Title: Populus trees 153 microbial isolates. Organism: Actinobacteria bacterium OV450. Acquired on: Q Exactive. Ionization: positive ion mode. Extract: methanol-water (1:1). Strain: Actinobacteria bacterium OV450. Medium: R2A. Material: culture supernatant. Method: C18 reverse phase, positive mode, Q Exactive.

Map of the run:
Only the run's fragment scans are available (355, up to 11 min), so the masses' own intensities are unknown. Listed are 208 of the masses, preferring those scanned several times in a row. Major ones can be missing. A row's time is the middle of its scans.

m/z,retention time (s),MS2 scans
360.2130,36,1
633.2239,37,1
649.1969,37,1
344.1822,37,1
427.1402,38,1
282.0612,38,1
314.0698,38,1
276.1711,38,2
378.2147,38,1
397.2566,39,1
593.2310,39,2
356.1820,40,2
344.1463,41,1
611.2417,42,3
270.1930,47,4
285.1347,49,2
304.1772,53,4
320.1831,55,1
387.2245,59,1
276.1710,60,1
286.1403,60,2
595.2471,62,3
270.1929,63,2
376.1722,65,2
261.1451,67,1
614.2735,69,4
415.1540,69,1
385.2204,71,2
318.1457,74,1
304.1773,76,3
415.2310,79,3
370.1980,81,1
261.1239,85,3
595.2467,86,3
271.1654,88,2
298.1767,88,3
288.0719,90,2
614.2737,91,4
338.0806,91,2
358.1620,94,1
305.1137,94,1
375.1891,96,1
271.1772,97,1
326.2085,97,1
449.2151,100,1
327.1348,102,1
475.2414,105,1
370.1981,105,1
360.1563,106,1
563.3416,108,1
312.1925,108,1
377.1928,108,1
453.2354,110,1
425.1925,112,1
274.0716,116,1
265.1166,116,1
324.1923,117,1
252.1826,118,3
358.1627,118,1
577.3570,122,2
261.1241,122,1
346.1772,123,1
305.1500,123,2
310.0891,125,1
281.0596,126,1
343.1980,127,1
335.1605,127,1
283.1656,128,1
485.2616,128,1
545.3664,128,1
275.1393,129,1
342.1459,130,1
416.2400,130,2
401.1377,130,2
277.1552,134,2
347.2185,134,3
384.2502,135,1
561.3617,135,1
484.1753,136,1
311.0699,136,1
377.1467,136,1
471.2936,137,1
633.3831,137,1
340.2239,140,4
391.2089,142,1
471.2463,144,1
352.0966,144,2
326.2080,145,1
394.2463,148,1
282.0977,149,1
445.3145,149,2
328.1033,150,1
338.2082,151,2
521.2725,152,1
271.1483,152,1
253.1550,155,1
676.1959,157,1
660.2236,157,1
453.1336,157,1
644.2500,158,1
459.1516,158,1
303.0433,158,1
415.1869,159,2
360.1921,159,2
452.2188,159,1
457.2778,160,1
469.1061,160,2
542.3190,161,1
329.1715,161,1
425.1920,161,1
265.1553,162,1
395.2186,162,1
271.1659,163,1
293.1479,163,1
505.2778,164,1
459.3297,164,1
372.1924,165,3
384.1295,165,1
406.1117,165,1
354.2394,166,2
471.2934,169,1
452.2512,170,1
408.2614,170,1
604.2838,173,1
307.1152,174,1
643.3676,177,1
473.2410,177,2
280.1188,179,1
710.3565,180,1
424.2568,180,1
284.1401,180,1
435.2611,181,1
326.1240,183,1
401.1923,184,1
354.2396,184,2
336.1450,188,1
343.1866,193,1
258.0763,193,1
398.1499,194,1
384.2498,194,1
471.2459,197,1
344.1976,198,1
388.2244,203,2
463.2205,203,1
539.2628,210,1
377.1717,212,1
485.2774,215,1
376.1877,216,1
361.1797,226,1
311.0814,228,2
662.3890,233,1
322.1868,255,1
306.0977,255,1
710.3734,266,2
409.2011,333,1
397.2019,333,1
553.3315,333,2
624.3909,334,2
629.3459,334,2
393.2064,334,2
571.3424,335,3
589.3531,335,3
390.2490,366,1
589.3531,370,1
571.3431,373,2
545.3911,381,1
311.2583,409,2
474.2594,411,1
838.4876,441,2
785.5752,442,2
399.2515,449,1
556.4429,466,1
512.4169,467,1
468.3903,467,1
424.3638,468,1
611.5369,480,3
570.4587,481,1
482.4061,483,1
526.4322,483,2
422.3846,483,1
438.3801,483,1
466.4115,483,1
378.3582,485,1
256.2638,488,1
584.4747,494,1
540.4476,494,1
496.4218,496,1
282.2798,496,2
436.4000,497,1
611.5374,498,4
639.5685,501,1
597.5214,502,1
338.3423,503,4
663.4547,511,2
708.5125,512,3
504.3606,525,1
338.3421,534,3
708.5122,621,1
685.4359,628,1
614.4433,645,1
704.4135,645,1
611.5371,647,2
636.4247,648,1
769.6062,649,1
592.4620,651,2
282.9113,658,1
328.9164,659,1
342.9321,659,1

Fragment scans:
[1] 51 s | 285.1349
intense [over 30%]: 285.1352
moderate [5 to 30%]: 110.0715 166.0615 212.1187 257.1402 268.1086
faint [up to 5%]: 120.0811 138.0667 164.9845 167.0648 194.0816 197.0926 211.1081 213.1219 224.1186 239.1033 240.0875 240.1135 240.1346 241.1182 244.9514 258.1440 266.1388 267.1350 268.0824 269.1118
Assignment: [M+H]+ of C15H16N4O2; a weak lead is CYCLO(-HIS-PHE), O=C1NC(Cc2cnc[nH]2)C(=O)NC1Cc1ccccc1 or something close to it. (p = 0.64).
Peak assignments:
285.1352 C15H17N4O2+ (precursor)
268.1086 C15H14N3O2+ (loss of NH3)
257.1402 C14H17N4O+ (loss of CO)
240.1135 C14H14N3O+ (loss of CH3NO)
224.1186 C14H14N3+ (loss of CH3NO2)
212.1187 C13H14N3+ (loss of C2H3NO2)
166.0615 C7H8N3O2+ (loss of C8H9N)
138.0667 C6H8N3O+ (loss of C9H9NO)
120.0811 C8H10N+ (loss of C7H7N3O2)
110.0715 C5H8N3+ (loss of C10H9NO2)

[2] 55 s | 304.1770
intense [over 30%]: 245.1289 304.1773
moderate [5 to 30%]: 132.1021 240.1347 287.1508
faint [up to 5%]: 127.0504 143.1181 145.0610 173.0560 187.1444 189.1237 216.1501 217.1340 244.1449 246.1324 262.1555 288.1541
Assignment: [M+H]+ of C15H21N5O2; a weak lead is N=C(N)NCCCC1NC(=O)C(Cc2ccccc2)NC1=O or something close to it. (p = 0.63).
Peak assignments:
304.1773 C15H22N5O2+ (precursor)
287.1508 C15H19N4O2+ (loss of NH3)
245.1289 C14H17N2O2+ (loss of CH5N3)
244.1449 C14H18N3O+ (loss of CH4N2O)
217.1340 C13H17N2O+ (loss of C2H5N3O)
143.1181 C7H15N2O+ (loss of C8H7N3O)
132.1021 C6H14NO2+ (loss of C9H8N4)
127.0504 C5H7N2O2+ (loss of C10H15N3)

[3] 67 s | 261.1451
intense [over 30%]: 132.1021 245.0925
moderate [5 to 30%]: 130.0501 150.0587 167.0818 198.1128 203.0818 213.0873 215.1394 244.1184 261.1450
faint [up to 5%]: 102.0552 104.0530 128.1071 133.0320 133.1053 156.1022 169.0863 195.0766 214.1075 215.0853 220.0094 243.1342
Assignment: Likely gamma-Glutamylleucine, CC(C)CC(NC(=O)CCC(N)C(=O)O)C(=O)O or a close isomer (C11H20N2O5, [M+H]+). (p = 0.73). Class: Carboxylic acids and derivatives.
Ranked candidates for C11H20N2O5 [M+H]+:
gamma-Glutamylleucine, CC(C)CC(NC(=O)CCC(N)C(=O)O)C(=O)O 0.28
gamma-Glu-Ile, CCC(C)C(NC(=O)CCC(N)C(=O)O)C(=O)O 0.09
other 0.63
Peak assignments:
261.1450 C11H21N2O5+ (precursor)
244.1184 C11H18NO5+ (loss of NH3)
215.1394 C10H19N2O3+ (loss of CH2O2)
213.0873 C9H13N2O4+
198.1128 C10H16NO3+ (loss of CH5NO2)
167.0818 C8H11N2O2+
132.1021 C6H14NO2+ (loss of C5H7NO3)
130.0501 C5H8NO3+ (loss of C6H13NO2)

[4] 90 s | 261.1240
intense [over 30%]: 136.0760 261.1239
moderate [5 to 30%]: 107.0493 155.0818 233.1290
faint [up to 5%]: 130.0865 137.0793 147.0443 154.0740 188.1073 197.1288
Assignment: C14H16N2O3, [M+H]+: cyclo(tyrosyl-prolyl) or an isomer (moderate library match). O=C1C(Cc2ccc(O)cc2)N=C(O)C2CCCN12.
Peak assignments:
261.1239 C14H17N2O3+ (precursor)
233.1290 C13H17N2O2+ (loss of CO)
188.1073 C12H14NO+ (loss of C2H3NO2)
155.0818 C7H11N2O2+ (loss of C7H6O)
147.0443 C9H7O2+ (loss of C5H10N2O)
136.0760 C8H10NO+ (loss of C6H7NO2)
107.0493 C7H7O+ (loss of C7H10N2O2)

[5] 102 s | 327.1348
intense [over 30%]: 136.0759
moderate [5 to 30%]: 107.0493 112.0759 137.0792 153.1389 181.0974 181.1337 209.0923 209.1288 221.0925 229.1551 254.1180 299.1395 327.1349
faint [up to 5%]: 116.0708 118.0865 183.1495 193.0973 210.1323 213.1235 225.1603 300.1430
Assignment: [M+H]+ of C18H18N2O4; a weak lead is O=C1NC(Cc2ccc(O)cc2)C(=O)NC1Cc1ccc(O)cc1 or something close to it. (p = 0.68).
Peak assignments:
327.1349 C18H19N2O4+ (precursor)
299.1395 C17H19N2O3+ (loss of CO)
254.1180 C16H16NO2+ (loss of C2H3NO2)
221.0925 C11H13N2O3+ (loss of C7H6O)
209.0923 C10H13N2O3+ (loss of C8H6O)
181.0974 C9H13N2O2+ (loss of C9H6O2)
136.0759 C8H10NO+ (loss of C10H9NO3)
118.0865 C5H12NO2+
112.0759 C6H10NO+
107.0493 C7H7O+

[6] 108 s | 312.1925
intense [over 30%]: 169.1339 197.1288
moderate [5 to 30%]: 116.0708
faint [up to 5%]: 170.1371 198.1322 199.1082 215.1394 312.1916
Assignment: [M+H]+ of C15H25N3O4; a weak lead is Pro-Val-Pro, CC(C)C(NC(=O)C1CCCN1)C(=O)N1CCCC1C(=O)O or something close to it. (p = 0.52).
Ranked candidates for C15H25N3O4 [M+H]+:
Pro-Val-Pro, CC(C)C(NC(=O)C1CCCN1)C(=O)N1CCCC1C(=O)O 0.30
Val-pro-pro, CC(C)C(N)C(=O)N1CCCC1C(=O)N1CCCC1C(=O)O 0.11
other 0.59
Peak assignments:
312.1916 C15H26N3O4+ (precursor)
197.1288 C10H17N2O2+ (loss of C5H9NO2)
169.1339 C9H17N2O+ (loss of C6H9NO3)
116.0708 C5H10NO2+ (loss of C10H16N2O2)

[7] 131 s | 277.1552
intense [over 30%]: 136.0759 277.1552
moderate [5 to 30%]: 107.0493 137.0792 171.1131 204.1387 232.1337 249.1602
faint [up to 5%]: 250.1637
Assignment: [M+H]+ of C15H20N2O3. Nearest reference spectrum Cyclo(Tyr-Leu), CC(C)CC1NC(=O)C(Cc2ccc(O)cc2)NC1=O; the fit is partial, so an isomer is as likely.
Peak assignments:
277.1552 C15H21N2O3+ (precursor)
249.1602 C14H21N2O2+ (loss of CO)
232.1337 C14H18NO2+ (loss of CH3NO)
171.1131 C8H15N2O2+ (loss of C7H6O)
136.0759 C8H10NO+ (loss of C7H11NO2)
107.0493 C7H7O+ (loss of C8H14N2O2)

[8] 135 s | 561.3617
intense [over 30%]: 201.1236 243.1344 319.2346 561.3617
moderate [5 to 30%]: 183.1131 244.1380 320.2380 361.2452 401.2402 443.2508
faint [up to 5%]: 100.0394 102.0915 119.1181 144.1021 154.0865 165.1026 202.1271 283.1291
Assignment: Neutral formula C25H48N6O8 ([M+H]+); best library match deferoxamine, SMILES CC(=O)N(O)CCCCCNC(=O)CCC(=O)N(O)CCCCCNC(=O)CCC(=O)N(O)CCCCCN.
Peak assignments:
561.3617 C25H49N6O8+ (precursor)
443.2508 C20H35N4O7+ (loss of C5H14N2O)
401.2402 C18H33N4O6+ (loss of C7H16N2O2)
361.2452 C16H33N4O5+
319.2346 C14H31N4O4+ (*N(O)CCCCCNC(=O)CCC(=O)N(O)CCCCCN)
283.1291 C13H19N2O5+
243.1344 C11H19N2O4+ (*C(=O)CCC(=O)NCCCCCN(O)C(C)=O)
201.1236 C9H17N2O3+
183.1131 C9H15N2O2+
165.1026 C9H13N2O+
154.0865 C8H12NO2+
144.1021 C7H14NO2+ (*CCCCCN(O)C(C)=O)
119.1181 C5H15N2O+ (*N(O)CCCCCN)
102.0915 C5H12NO+
100.0394 C4H6NO2+

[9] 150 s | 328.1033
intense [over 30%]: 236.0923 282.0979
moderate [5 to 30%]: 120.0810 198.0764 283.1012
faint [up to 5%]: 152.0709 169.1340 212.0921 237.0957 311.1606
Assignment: Tentatively O=C(O)CCC(NC(Cc1ccc(O)c(O)c1)C(=O)O)C(=O)O (C14H17NO8, [M+H]+). (p = 0.51).
Ranked candidates for C14H17NO8 [M+H]+:
O=C(O)CCC(NC(Cc1ccc(O)c(O)c1)C(=O)O)C(=O)O 0.51
other 0.49
Peak assignments:
282.0979 C13H16NO6+ (loss of CH2O2)
236.0923 C12H14NO4+ (loss of C2H4O4)
198.0764 C9H12NO4+ (loss of C5H6O4)
120.0810 C8H10N+

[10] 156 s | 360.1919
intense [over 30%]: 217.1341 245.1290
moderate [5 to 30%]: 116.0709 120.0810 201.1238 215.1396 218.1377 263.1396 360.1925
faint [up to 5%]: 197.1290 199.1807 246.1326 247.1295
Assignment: Likely Pro-Phe-Pro, O=C(NC(Cc1ccccc1)C(=O)N1CCCC1C(=O)O)C1CCCN1 or a close isomer (C19H25N3O4, [M+H]+). (p = 0.72). Class: Polypeptides.
Peak assignments:
360.1925 C19H26N3O4+ (precursor)
263.1396 C14H19N2O3+ (loss of C5H7NO)
245.1290 C14H17N2O2+ (loss of C5H9NO2)
217.1341 C13H17N2O+ (loss of C6H9NO3)
215.1396 C10H19N2O3+ (loss of C9H7NO)
201.1238 C9H17N2O3+ (loss of C10H9NO)
120.0810 C8H10N+
116.0709 C5H10NO2+

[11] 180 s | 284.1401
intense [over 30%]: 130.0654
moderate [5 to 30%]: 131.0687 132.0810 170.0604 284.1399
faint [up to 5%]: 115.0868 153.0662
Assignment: cyclo(L-Trp-L-Pro), C16H17N3O2, [M+H]+, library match (level 2). SMILES O=C1NC(Cc2c[nH]c3ccccc23)C(=O)N2CCCC12.
Peak assignments:
284.1399 C16H18N3O2+ (precursor)
170.0604 C11H8NO+ (loss of C5H10N2O)
153.0662 C7H9N2O2+ (*C1NC(=O)C2CCCN2C1=O)
132.0810 C9H10N+ (*Cc1c[nH]c2ccccc12)
130.0654 C9H8N+ indolylmethyl (quinolinium)
115.0868 C5H11N2O+ (loss of C11H7NO)

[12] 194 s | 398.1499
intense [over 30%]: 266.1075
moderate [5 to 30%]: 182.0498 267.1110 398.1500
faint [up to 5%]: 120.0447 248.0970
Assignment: [M+H]+ of C16H23N5O5S, probably 2-Methylthioribosyl-trans-zeatin, CSc1nc(NCC=C(C)CO)c2ncn(C3OC(CO)C(O)C3O)c2n1. (p = 0.70).
Ranked candidates for C16H23N5O5S [M+H]+:
2-Methylthioribosyl-trans-zeatin, CSc1nc(NCC=C(C)CO)c2ncn(C3OC(CO)C(O)C3O)c2n1 0.70
other 0.30
Peak assignments:
398.1500 C16H24N5O5S+ (precursor)
266.1075 C11H16N5OS+ (*n1cnc2c(NCC=C(C)CO)nc(SC)nc21)
248.0970 C11H14N5S+ (loss of C5H10O5)
182.0498 C6H8N5S+

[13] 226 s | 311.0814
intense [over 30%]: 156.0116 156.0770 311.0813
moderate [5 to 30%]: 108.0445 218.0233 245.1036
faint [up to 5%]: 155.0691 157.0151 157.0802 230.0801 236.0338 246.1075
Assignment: C12H14N4O4S, seen as [M+H]+. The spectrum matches Sulfadimethoxine, COc1cc(NS(=O)(=O)c2ccc(N)cc2)nc(OC)n1 (MSI level 2). No standard was run, so an isomer is possible.
Peak assignments:
311.0813 C12H15N4O4S+ (precursor)
245.1036 C12H13N4O2+ (loss of H2O2S)
218.0233 C6H8N3O4S+ (*S(=O)(=O)Nc1cc(OC)nc(OC)n1)
156.0770 C6H10N3O2+ (*Nc1cc(OC)nc(OC)n1)
156.0116 C6H6NO2S+ (*S(=O)(=O)c1ccc(N)cc1)
108.0445 C6H6NO+

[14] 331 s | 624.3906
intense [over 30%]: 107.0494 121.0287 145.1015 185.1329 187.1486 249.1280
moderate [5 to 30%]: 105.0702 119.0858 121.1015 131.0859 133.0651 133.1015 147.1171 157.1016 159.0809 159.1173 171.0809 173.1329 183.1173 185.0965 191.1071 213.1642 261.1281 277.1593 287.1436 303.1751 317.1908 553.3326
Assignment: [M+NH4]+ of C37H50O7; a weak lead is Elansolid B1, CC(C=CC(=O)O)=CCC(O)C(C)C(O)C=CC=CC=CC1C(C)=CC2C(C1C(O)c1ccc(O)cc1)C(C)(C)CC2(C)O or something close to it. (p = 0.52).
Ranked candidates for C37H50O7 [M+NH4]+:
Elansolid B1, CC(C=CC(=O)O)=CCC(O)C(C)C(O)C=CC=CC=CC1C(C)=CC2C(C1C(O)c1ccc(O)cc1)C(C)(C)CC2(C)O 0.29
other 0.71
Peak assignments:
553.3326 C37H45O4+
317.1908 C23H25O+
303.1751 C22H23O+
287.1436 C21H19O+
277.1593 C20H21O+
261.1281 C19H17O+
249.1280 C18H17O+
213.1642 C16H21+
191.1071 C12H15O2+
187.1486 C14H19+
185.1329 C14H17+
185.0965 C13H13O+
183.1173 C14H15+
173.1329 C13H17+
171.0809 C12H11O+
159.1173 C12H15+
159.0809 C11H11O+
157.1016 C12H13+
147.1171 C11H15+
145.1015 C11H13+
133.1015 C10H13+
133.0651 C9H9O+
131.0859 C10H11+
121.1015 C9H13+
121.0287 C7H5O2+
119.0858 C9H11+
107.0494 C7H7O+
105.0702 C8H9+

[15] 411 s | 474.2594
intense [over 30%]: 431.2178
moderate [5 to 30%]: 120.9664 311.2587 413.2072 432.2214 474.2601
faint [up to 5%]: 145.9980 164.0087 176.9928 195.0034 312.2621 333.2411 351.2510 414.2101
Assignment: A weak lead: LPE 16:1, C21H42NO7P, [M+Na]+. (p = 0.52).
Peak assignments:
474.2601 C21H42NNaO7P+ (precursor)
431.2178 C19H37NaO7P+ (loss of C2H5N)
413.2072 C19H35NaO6P+ (loss of C2H7NO)
311.2587 C19H35O3+ (loss of C2H7NNaO4P)
164.0087 C2H8NNaO4P+

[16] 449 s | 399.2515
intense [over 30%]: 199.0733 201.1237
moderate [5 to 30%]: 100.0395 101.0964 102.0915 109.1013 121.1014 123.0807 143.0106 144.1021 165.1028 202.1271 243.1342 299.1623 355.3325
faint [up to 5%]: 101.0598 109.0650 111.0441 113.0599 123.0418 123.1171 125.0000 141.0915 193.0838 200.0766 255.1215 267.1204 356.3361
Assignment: Tentatively Tri(butoxyethyl)phosphate, CCCCOCCOP(=O)(OCCOCCCC)OCCOCCCC (C18H39O7P, [M+H]+). (p = 0.57).
Ranked candidates for C18H39O7P [M+H]+:
Tri(butoxyethyl)phosphate, CCCCOCCOP(=O)(OCCOCCCC)OCCOCCCC 0.82
tris[1-(2-methylpropoxy)ethyl] phosphate, CC(C)COC(C)OP(=O)(OC(C)OCC(C)C)OC(C)OCC(C)C 0.07
other 0.11
Peak assignments:
299.1623 C12H28O6P+ (loss of C6H12O)
199.0733 C6H16O5P+
143.0106 C2H8O5P+
123.1171 C9H15+
123.0807 C8H11O+
121.1014 C9H13+
109.1013 C8H13+
109.0650 C7H9O+
101.0964 C6H13O+
101.0598 C5H9O2+

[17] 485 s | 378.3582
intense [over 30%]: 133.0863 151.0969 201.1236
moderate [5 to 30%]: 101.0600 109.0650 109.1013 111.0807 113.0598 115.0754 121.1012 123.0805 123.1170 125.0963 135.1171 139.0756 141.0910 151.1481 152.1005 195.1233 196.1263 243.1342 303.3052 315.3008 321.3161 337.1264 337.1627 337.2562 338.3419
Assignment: [M+NH4]+ of C21H44O4; a weak lead is 2-[2-(2-pentadecoxyethoxy)ethoxy]ethanol, CCCCCCCCCCCCCCCOCCOCCOCCO or something close to it. (p = 0.53).
Peak assignments:
151.1481 C11H19+
151.0969 C6H15O4+
141.0910 C8H13O2+
135.1171 C10H15+
125.0963 C8H13O+
123.1170 C9H15+
123.0805 C8H11O+
121.1012 C9H13+
115.0754 C6H11O2+
113.0598 C6H9O2+
111.0807 C7H11O+
109.1013 C8H13+
109.0650 C7H9O+
101.0600 C5H9O2+

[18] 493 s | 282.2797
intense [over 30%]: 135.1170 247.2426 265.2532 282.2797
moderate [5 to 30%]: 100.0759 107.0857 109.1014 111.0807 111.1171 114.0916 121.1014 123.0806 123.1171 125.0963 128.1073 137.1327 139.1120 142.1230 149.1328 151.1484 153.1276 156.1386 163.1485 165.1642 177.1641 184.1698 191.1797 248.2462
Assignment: A weak lead: FA 18:1 amide, C18H35NO, [M+H]+. (p = 0.52).
Peak assignments:
282.2797 C18H36NO+ (precursor)
265.2532 C18H33O+ (loss of NH3)
247.2426 C18H31+ (loss of H2O + NH3)
184.1698 C11H22NO+ (loss of C7H14)
165.1642 C12H21+ (loss of C6H15NO)
156.1386 C9H18NO+ (loss of C9H18)
153.1276 C10H17O+ (loss of C8H19N)
151.1484 C11H19+ (loss of C7H17NO)
149.1328 C11H17+
142.1230 C8H16NO+ (loss of C10H20)
139.1120 C9H15O+ (loss of C9H21N)
137.1327 C10H17+ (loss of C8H19NO)
135.1170 C10H15+
128.1073 C7H14NO+ (loss of C11H22)
125.0963 C8H13O+ (loss of C10H23N)
123.1171 C9H15+ (loss of C9H21NO)
123.0806 C8H11O+
121.1014 C9H13+
114.0916 C6H12NO+ (loss of C12H24)
111.1171 C8H15+ (loss of C10H21NO)
111.0807 C7H11O+ (loss of C11H25N)
109.1014 C8H13+ (loss of C10H23NO)
107.0857 C8H11+
100.0759 C5H10NO+ (loss of C13H26)

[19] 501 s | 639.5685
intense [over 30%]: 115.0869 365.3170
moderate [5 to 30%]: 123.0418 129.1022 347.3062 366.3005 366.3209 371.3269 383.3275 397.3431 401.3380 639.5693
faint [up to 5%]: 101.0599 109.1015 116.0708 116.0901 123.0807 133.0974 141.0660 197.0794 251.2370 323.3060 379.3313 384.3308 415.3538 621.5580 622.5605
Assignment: [M+H]+ of C38H74N2O5; a weak lead is CCCCCCCCCCCCCC(=O)OC(CCCCCCCCCC)CCCCCCCC(=O)NC(CCCN)C(=O)O or something close to it. (p = 0.52).
Peak assignments:
639.5693 C38H75N2O5+ (precursor)
401.3380 C22H45N2O4+
397.3431 C23H45N2O3+
383.3275 C22H43N2O3+
371.3269 C21H43N2O3+
366.3005 C22H40NO3+
365.3170 C22H41N2O2+
347.3062 C22H39N2O+
129.1022 C6H13N2O+
123.0807 C8H11O+
115.0869 C5H11N2O+
109.1015 C8H13+

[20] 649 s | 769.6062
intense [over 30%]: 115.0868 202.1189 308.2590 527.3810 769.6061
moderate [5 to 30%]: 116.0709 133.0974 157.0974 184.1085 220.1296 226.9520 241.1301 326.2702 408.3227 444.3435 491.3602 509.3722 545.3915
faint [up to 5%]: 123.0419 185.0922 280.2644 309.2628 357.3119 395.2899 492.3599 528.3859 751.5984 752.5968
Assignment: [M+H]+ of C42H80N4O8; a weak lead is CC(C)CCCCCCCCCCCC(=O)OC(CCCCCCCCCCCC(C)C)CC(=O)NCC(=O)NC(CO)C(=O)NC(CCCN)C(=O)O or something close to it. (p = 0.51).
Ranked candidates for C42H80N4O8 [M+H]+:
CC(C)CCCCCCCCCCCC(=O)OC(CCCCCCCCCCCC(C)C)CC(=O)NCC(=O)NC(CO)C(=O)NC(CCCN)C(=O)O 0.21
other 0.79
Peak assignments:
769.6061 C42H81N4O8+ (precursor)
545.3915 C27H53N4O7+
527.3810 C27H51N4O6+
444.3435 C23H46N3O5+
408.3227 C23H42N3O3+
395.2899 C22H39N2O4+
357.3119 C20H41N2O3+
326.2702 C19H36NO3+
308.2590 C19H34NO2+
280.2644 C18H34NO+
241.1301 C10H17N4O3+
220.1296 C8H18N3O4+
202.1189 C8H16N3O3+
185.0922 C8H13N2O3+
184.1085 C8H14N3O2+
157.0974 C7H13N2O2+
133.0974 C5H13N2O2+
116.0709 C5H10NO2+
115.0868 C5H11N2O+

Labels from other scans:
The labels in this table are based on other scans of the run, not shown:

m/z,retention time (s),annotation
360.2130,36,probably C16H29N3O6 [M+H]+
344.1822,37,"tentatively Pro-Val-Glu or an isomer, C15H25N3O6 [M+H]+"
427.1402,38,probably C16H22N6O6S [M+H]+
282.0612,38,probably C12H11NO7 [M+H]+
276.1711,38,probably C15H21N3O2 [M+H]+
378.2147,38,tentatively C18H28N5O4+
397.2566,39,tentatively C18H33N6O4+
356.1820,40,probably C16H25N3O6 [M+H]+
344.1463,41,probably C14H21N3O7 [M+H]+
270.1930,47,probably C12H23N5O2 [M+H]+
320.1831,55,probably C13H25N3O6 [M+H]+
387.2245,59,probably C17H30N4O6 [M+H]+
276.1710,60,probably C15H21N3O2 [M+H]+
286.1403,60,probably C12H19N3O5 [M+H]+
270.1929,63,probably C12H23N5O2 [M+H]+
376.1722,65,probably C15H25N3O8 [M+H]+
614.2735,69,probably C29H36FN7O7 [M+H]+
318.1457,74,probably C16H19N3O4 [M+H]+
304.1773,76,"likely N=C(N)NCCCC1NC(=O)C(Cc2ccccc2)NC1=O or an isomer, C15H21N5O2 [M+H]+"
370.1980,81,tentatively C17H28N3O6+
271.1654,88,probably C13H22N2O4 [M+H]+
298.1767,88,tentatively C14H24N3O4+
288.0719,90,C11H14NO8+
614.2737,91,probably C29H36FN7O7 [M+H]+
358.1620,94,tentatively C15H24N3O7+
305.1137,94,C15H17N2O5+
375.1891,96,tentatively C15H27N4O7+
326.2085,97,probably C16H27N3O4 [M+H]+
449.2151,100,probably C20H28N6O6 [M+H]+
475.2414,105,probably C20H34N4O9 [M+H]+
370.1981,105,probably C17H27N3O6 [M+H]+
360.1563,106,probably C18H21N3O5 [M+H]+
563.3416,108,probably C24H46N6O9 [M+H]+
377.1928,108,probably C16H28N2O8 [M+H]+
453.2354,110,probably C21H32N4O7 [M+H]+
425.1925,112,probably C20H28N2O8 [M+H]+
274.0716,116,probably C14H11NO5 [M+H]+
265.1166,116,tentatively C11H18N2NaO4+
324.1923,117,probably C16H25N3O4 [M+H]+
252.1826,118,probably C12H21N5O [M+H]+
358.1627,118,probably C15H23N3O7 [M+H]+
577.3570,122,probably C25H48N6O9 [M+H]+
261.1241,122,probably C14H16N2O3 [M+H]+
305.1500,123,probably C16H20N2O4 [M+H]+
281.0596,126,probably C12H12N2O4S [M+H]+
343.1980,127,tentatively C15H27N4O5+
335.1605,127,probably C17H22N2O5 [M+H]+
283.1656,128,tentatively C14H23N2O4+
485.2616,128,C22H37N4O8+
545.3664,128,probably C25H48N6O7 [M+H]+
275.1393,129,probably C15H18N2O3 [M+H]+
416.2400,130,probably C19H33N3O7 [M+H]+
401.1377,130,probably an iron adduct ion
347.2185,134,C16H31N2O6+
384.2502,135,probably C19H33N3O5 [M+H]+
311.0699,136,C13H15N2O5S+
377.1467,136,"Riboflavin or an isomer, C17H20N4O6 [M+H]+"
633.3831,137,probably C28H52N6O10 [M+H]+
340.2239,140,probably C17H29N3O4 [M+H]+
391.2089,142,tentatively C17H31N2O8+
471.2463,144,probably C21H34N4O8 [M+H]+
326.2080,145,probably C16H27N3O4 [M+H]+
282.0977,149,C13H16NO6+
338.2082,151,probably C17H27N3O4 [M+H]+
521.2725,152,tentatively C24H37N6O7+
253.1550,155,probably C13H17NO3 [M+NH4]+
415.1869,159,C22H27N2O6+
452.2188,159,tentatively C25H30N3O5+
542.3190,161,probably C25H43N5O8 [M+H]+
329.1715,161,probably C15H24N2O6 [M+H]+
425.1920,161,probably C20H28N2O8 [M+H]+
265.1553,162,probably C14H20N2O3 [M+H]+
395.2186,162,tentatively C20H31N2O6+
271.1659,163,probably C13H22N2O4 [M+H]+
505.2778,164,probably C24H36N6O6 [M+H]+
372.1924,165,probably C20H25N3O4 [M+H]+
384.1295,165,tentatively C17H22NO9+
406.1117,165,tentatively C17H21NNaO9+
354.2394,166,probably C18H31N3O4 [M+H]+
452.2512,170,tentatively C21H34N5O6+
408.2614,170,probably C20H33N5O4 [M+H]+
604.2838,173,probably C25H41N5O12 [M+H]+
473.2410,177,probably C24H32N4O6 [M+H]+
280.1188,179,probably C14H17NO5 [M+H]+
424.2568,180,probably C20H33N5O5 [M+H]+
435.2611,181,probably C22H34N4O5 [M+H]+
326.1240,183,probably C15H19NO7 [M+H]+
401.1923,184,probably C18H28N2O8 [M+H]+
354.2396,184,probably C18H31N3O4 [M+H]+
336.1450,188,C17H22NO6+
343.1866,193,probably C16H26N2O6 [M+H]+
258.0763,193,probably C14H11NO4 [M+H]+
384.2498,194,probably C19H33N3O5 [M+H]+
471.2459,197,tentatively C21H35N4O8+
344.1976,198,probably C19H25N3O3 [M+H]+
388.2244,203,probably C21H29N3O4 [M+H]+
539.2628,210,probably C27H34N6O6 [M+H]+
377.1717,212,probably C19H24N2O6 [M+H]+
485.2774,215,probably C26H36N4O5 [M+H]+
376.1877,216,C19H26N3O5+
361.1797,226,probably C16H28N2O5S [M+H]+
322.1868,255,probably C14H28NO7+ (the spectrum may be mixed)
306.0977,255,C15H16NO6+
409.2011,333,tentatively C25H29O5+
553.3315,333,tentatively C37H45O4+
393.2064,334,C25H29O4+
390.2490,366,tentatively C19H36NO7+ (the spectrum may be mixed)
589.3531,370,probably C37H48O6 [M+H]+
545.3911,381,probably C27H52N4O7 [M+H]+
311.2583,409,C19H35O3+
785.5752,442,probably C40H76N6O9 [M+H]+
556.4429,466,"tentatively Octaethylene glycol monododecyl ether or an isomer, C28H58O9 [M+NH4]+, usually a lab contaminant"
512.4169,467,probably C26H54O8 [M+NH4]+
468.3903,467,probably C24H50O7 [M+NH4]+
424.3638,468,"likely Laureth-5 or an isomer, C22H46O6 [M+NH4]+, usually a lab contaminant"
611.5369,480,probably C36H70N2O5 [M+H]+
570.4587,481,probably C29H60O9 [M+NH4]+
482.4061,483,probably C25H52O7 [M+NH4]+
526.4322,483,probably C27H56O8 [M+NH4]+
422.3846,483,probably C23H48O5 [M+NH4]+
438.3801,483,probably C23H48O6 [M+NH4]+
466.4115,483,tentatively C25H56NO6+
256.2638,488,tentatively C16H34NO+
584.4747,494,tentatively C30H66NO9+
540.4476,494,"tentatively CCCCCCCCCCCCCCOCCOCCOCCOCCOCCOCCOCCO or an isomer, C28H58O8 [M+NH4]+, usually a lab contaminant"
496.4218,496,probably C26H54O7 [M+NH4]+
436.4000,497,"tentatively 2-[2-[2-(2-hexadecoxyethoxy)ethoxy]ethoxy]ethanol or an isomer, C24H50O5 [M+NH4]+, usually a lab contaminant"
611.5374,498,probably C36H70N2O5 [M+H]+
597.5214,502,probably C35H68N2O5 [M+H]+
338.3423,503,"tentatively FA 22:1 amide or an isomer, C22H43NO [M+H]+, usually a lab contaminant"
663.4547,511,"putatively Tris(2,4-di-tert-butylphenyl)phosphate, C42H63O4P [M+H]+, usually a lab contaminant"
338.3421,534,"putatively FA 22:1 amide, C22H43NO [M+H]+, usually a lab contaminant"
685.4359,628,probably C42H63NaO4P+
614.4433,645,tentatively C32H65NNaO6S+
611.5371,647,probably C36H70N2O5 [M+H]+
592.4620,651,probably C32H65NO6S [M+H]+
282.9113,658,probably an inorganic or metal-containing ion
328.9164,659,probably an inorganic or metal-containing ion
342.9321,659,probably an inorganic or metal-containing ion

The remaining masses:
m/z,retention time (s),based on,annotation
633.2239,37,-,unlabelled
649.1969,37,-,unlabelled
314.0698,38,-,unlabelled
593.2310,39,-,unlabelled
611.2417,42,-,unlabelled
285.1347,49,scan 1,"tentatively CYCLO(-HIS-PHE) or an isomer, C15H16N4O2 [M+H]+"
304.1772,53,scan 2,"tentatively N=C(N)NCCCC1NC(=O)C(Cc2ccccc2)NC1=O or an isomer, C15H21N5O2 [M+H]+"
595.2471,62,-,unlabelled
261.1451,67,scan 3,"likely gamma-Glutamylleucine or an isomer, C11H20N2O5 [M+H]+"
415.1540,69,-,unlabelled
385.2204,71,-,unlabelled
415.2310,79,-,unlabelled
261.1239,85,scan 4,"tentatively cyclo(tyrosyl-prolyl) or an isomer, C14H16N2O3 [M+H]+"
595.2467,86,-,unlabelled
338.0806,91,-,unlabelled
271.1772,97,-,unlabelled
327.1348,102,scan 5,"tentatively O=C1NC(Cc2ccc(O)cc2)C(=O)NC1Cc1ccc(O)cc1 or an isomer, C18H18N2O4 [M+H]+"
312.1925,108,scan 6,"tentatively Pro-Val-Pro or an isomer, C15H25N3O4 [M+H]+"
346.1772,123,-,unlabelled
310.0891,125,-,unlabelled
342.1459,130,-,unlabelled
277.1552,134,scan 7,"tentatively Cyclo(Tyr-Leu) or an isomer, C15H20N2O3 [M+H]+"
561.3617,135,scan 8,"putatively deferoxamine, C25H48N6O8 [M+H]+"
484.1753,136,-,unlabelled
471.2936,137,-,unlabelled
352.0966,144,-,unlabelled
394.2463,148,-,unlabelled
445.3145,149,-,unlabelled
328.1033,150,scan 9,"tentatively O=C(O)CCC(NC(Cc1ccc(O)c(O)c1)C(=O)O)C(=O)O, C14H17NO8 [M+H]+"
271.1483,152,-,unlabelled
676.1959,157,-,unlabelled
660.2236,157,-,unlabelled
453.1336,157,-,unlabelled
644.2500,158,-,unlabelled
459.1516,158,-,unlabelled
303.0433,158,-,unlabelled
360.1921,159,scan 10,"likely Pro-Phe-Pro or an isomer, C19H25N3O4 [M+H]+"
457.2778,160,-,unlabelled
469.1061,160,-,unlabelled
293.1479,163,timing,probably [M+Na]+ of the molecule that gives 271.1659 (C13H22N2O4)
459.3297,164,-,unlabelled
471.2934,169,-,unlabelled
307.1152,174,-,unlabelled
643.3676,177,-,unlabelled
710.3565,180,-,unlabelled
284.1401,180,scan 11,"putatively cyclo(L-Trp-L-Pro), C16H17N3O2 [M+H]+"
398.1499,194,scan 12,"likely 2-Methylthioribosyl-trans-zeatin, C16H23N5O5S [M+H]+"
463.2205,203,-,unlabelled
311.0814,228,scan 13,"putatively Sulfadimethoxine, C12H14N4O4S [M+H]+, often an added standard"
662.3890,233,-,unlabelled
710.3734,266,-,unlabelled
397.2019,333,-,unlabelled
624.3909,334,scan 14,"tentatively Elansolid B1 or an isomer, C37H50O7 [M+NH4]+"
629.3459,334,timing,probably [M+Na]+ of the molecule that gives 624.3909 (tentatively Elansolid B1 or an isomer)
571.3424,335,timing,probably [M+H-2H2O]+ of the molecule that gives 624.3909 (tentatively Elansolid B1 or an isomer)
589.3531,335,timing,probably [M+H-H2O]+ of the molecule that gives 624.3909 (tentatively Elansolid B1 or an isomer)
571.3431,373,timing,probably [M+H-H2O]+ of the molecule that gives 589.3531 (C37H48O6)
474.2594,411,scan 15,"tentatively LPE 16:1, C21H42NO7P [M+Na]+"
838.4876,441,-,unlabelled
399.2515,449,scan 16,"tentatively Tri(butoxyethyl)phosphate, C18H39O7P [M+H]+, usually a lab contaminant"
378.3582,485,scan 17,"tentatively 2-[2-(2-pentadecoxyethoxy)ethoxy]ethanol or an isomer, C21H44O4 [M+NH4]+, usually a lab contaminant"
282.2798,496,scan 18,"tentatively FA 18:1 amide, C18H35NO [M+H]+, usually a lab contaminant"
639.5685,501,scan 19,"tentatively CCCCCCCCCCCCCC(=O)OC(CCCCCCCCCC)CCCCCCCC(=O)NC(CCCN)C(=O)O or an isomer, C38H74N2O5 [M+H]+"
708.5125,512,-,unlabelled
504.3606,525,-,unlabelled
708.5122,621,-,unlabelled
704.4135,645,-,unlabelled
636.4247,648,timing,probably [M+2Na-H]+ of the molecule that gives 592.4620 (C32H65NO6S)
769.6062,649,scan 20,"tentatively CC(C)CCCCCCCCCCCC(=O)OC(CCCCCCCCCCCC(C)C)CC(=O)NCC(=O)NC(CO)C(=O)NC(CCCN)C(=O)O or an isomer, C42H80N4O8 [M+H]+"

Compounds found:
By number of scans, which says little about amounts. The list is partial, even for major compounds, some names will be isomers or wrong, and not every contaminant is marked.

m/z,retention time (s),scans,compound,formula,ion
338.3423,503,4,"tentatively FA 22:1 amide or an isomer, usually a lab contaminant",C22H43NO,[M+H]+
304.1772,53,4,tentatively N=C(N)NCCCC1NC(=O)C(Cc2ccccc2)NC1=O or an isomer,C15H21N5O2,[M+H]+
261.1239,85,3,tentatively cyclo(tyrosyl-prolyl) or an isomer,C14H16N2O3,[M+H]+
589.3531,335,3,tentatively Elansolid B1 or an isomer,C37H50O7,probably [M+H-H2O]+
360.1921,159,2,likely Pro-Phe-Pro or an isomer,C19H25N3O4,[M+H]+
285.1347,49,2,tentatively CYCLO(-HIS-PHE) or an isomer,C15H16N4O2,[M+H]+
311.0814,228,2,"putatively Sulfadimethoxine, often an added standard",C12H14N4O4S,[M+H]+
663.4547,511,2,"putatively Tris(2,4-di-tert-butylphenyl)phosphate, usually a lab contaminant",C42H63O4P,[M+H]+
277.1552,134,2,tentatively Cyclo(Tyr-Leu) or an isomer,C15H20N2O3,[M+H]+
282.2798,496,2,"tentatively FA 18:1 amide, usually a lab contaminant",C18H35NO,[M+H]+
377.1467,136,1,Riboflavin or an isomer,C17H20N4O6,[M+H]+
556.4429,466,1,"tentatively Octaethylene glycol monododecyl ether or an isomer, usually a lab contaminant",C28H58O9,[M+NH4]+
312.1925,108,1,tentatively Pro-Val-Pro or an isomer,C15H25N3O4,[M+H]+
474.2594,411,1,tentatively LPE 16:1,C21H42NO7P,[M+Na]+
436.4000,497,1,"tentatively 2-[2-[2-(2-hexadecoxyethoxy)ethoxy]ethoxy]ethanol or an isomer, usually a lab contaminant",C24H50O5,[M+NH4]+
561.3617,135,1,putatively deferoxamine,C25H48N6O8,[M+H]+
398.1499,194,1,likely 2-Methylthioribosyl-trans-zeatin,C16H23N5O5S,[M+H]+
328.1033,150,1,tentatively O=C(O)CCC(NC(Cc1ccc(O)c(O)c1)C(=O)O)C(=O)O,C14H17NO8,[M+H]+
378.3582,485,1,"tentatively 2-[2-(2-pentadecoxyethoxy)ethoxy]ethanol or an isomer, usually a lab contaminant",C21H44O4,[M+NH4]+
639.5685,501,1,tentatively CCCCCCCCCCCCCC(=O)OC(CCCCCCCCCC)CCCCCCCC(=O)NC(CCCN)C(=O)O or an isomer,C38H74N2O5,[M+H]+
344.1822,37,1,tentatively Pro-Val-Glu or an isomer,C15H25N3O6,[M+H]+
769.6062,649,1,tentatively CC(C)CCCCCCCCCCCC(=O)OC(CCCCCCCCCCCC(C)C)CC(=O)NCC(=O)NC(CO)C(=O)NC(CCCN)C(=O)O or an isomer,C42H80N4O8,[M+H]+
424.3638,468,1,"likely Laureth-5 or an isomer, usually a lab contaminant",C22H46O6,[M+NH4]+
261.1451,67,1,likely gamma-Glutamylleucine or an isomer,C11H20N2O5,[M+H]+
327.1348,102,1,tentatively O=C1NC(Cc2ccc(O)cc2)C(=O)NC1Cc1ccc(O)cc1 or an isomer,C18H18N2O4,[M+H]+
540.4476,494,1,"tentatively CCCCCCCCCCCCCCOCCOCCOCCOCCOCCOCCOCCO or an isomer, usually a lab contaminant",C28H58O8,[M+NH4]+
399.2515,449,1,"tentatively Tri(butoxyethyl)phosphate, usually a lab contaminant",C18H39O7P,[M+H]+
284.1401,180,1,putatively cyclo(L-Trp-L-Pro),C16H17N3O2,[M+H]+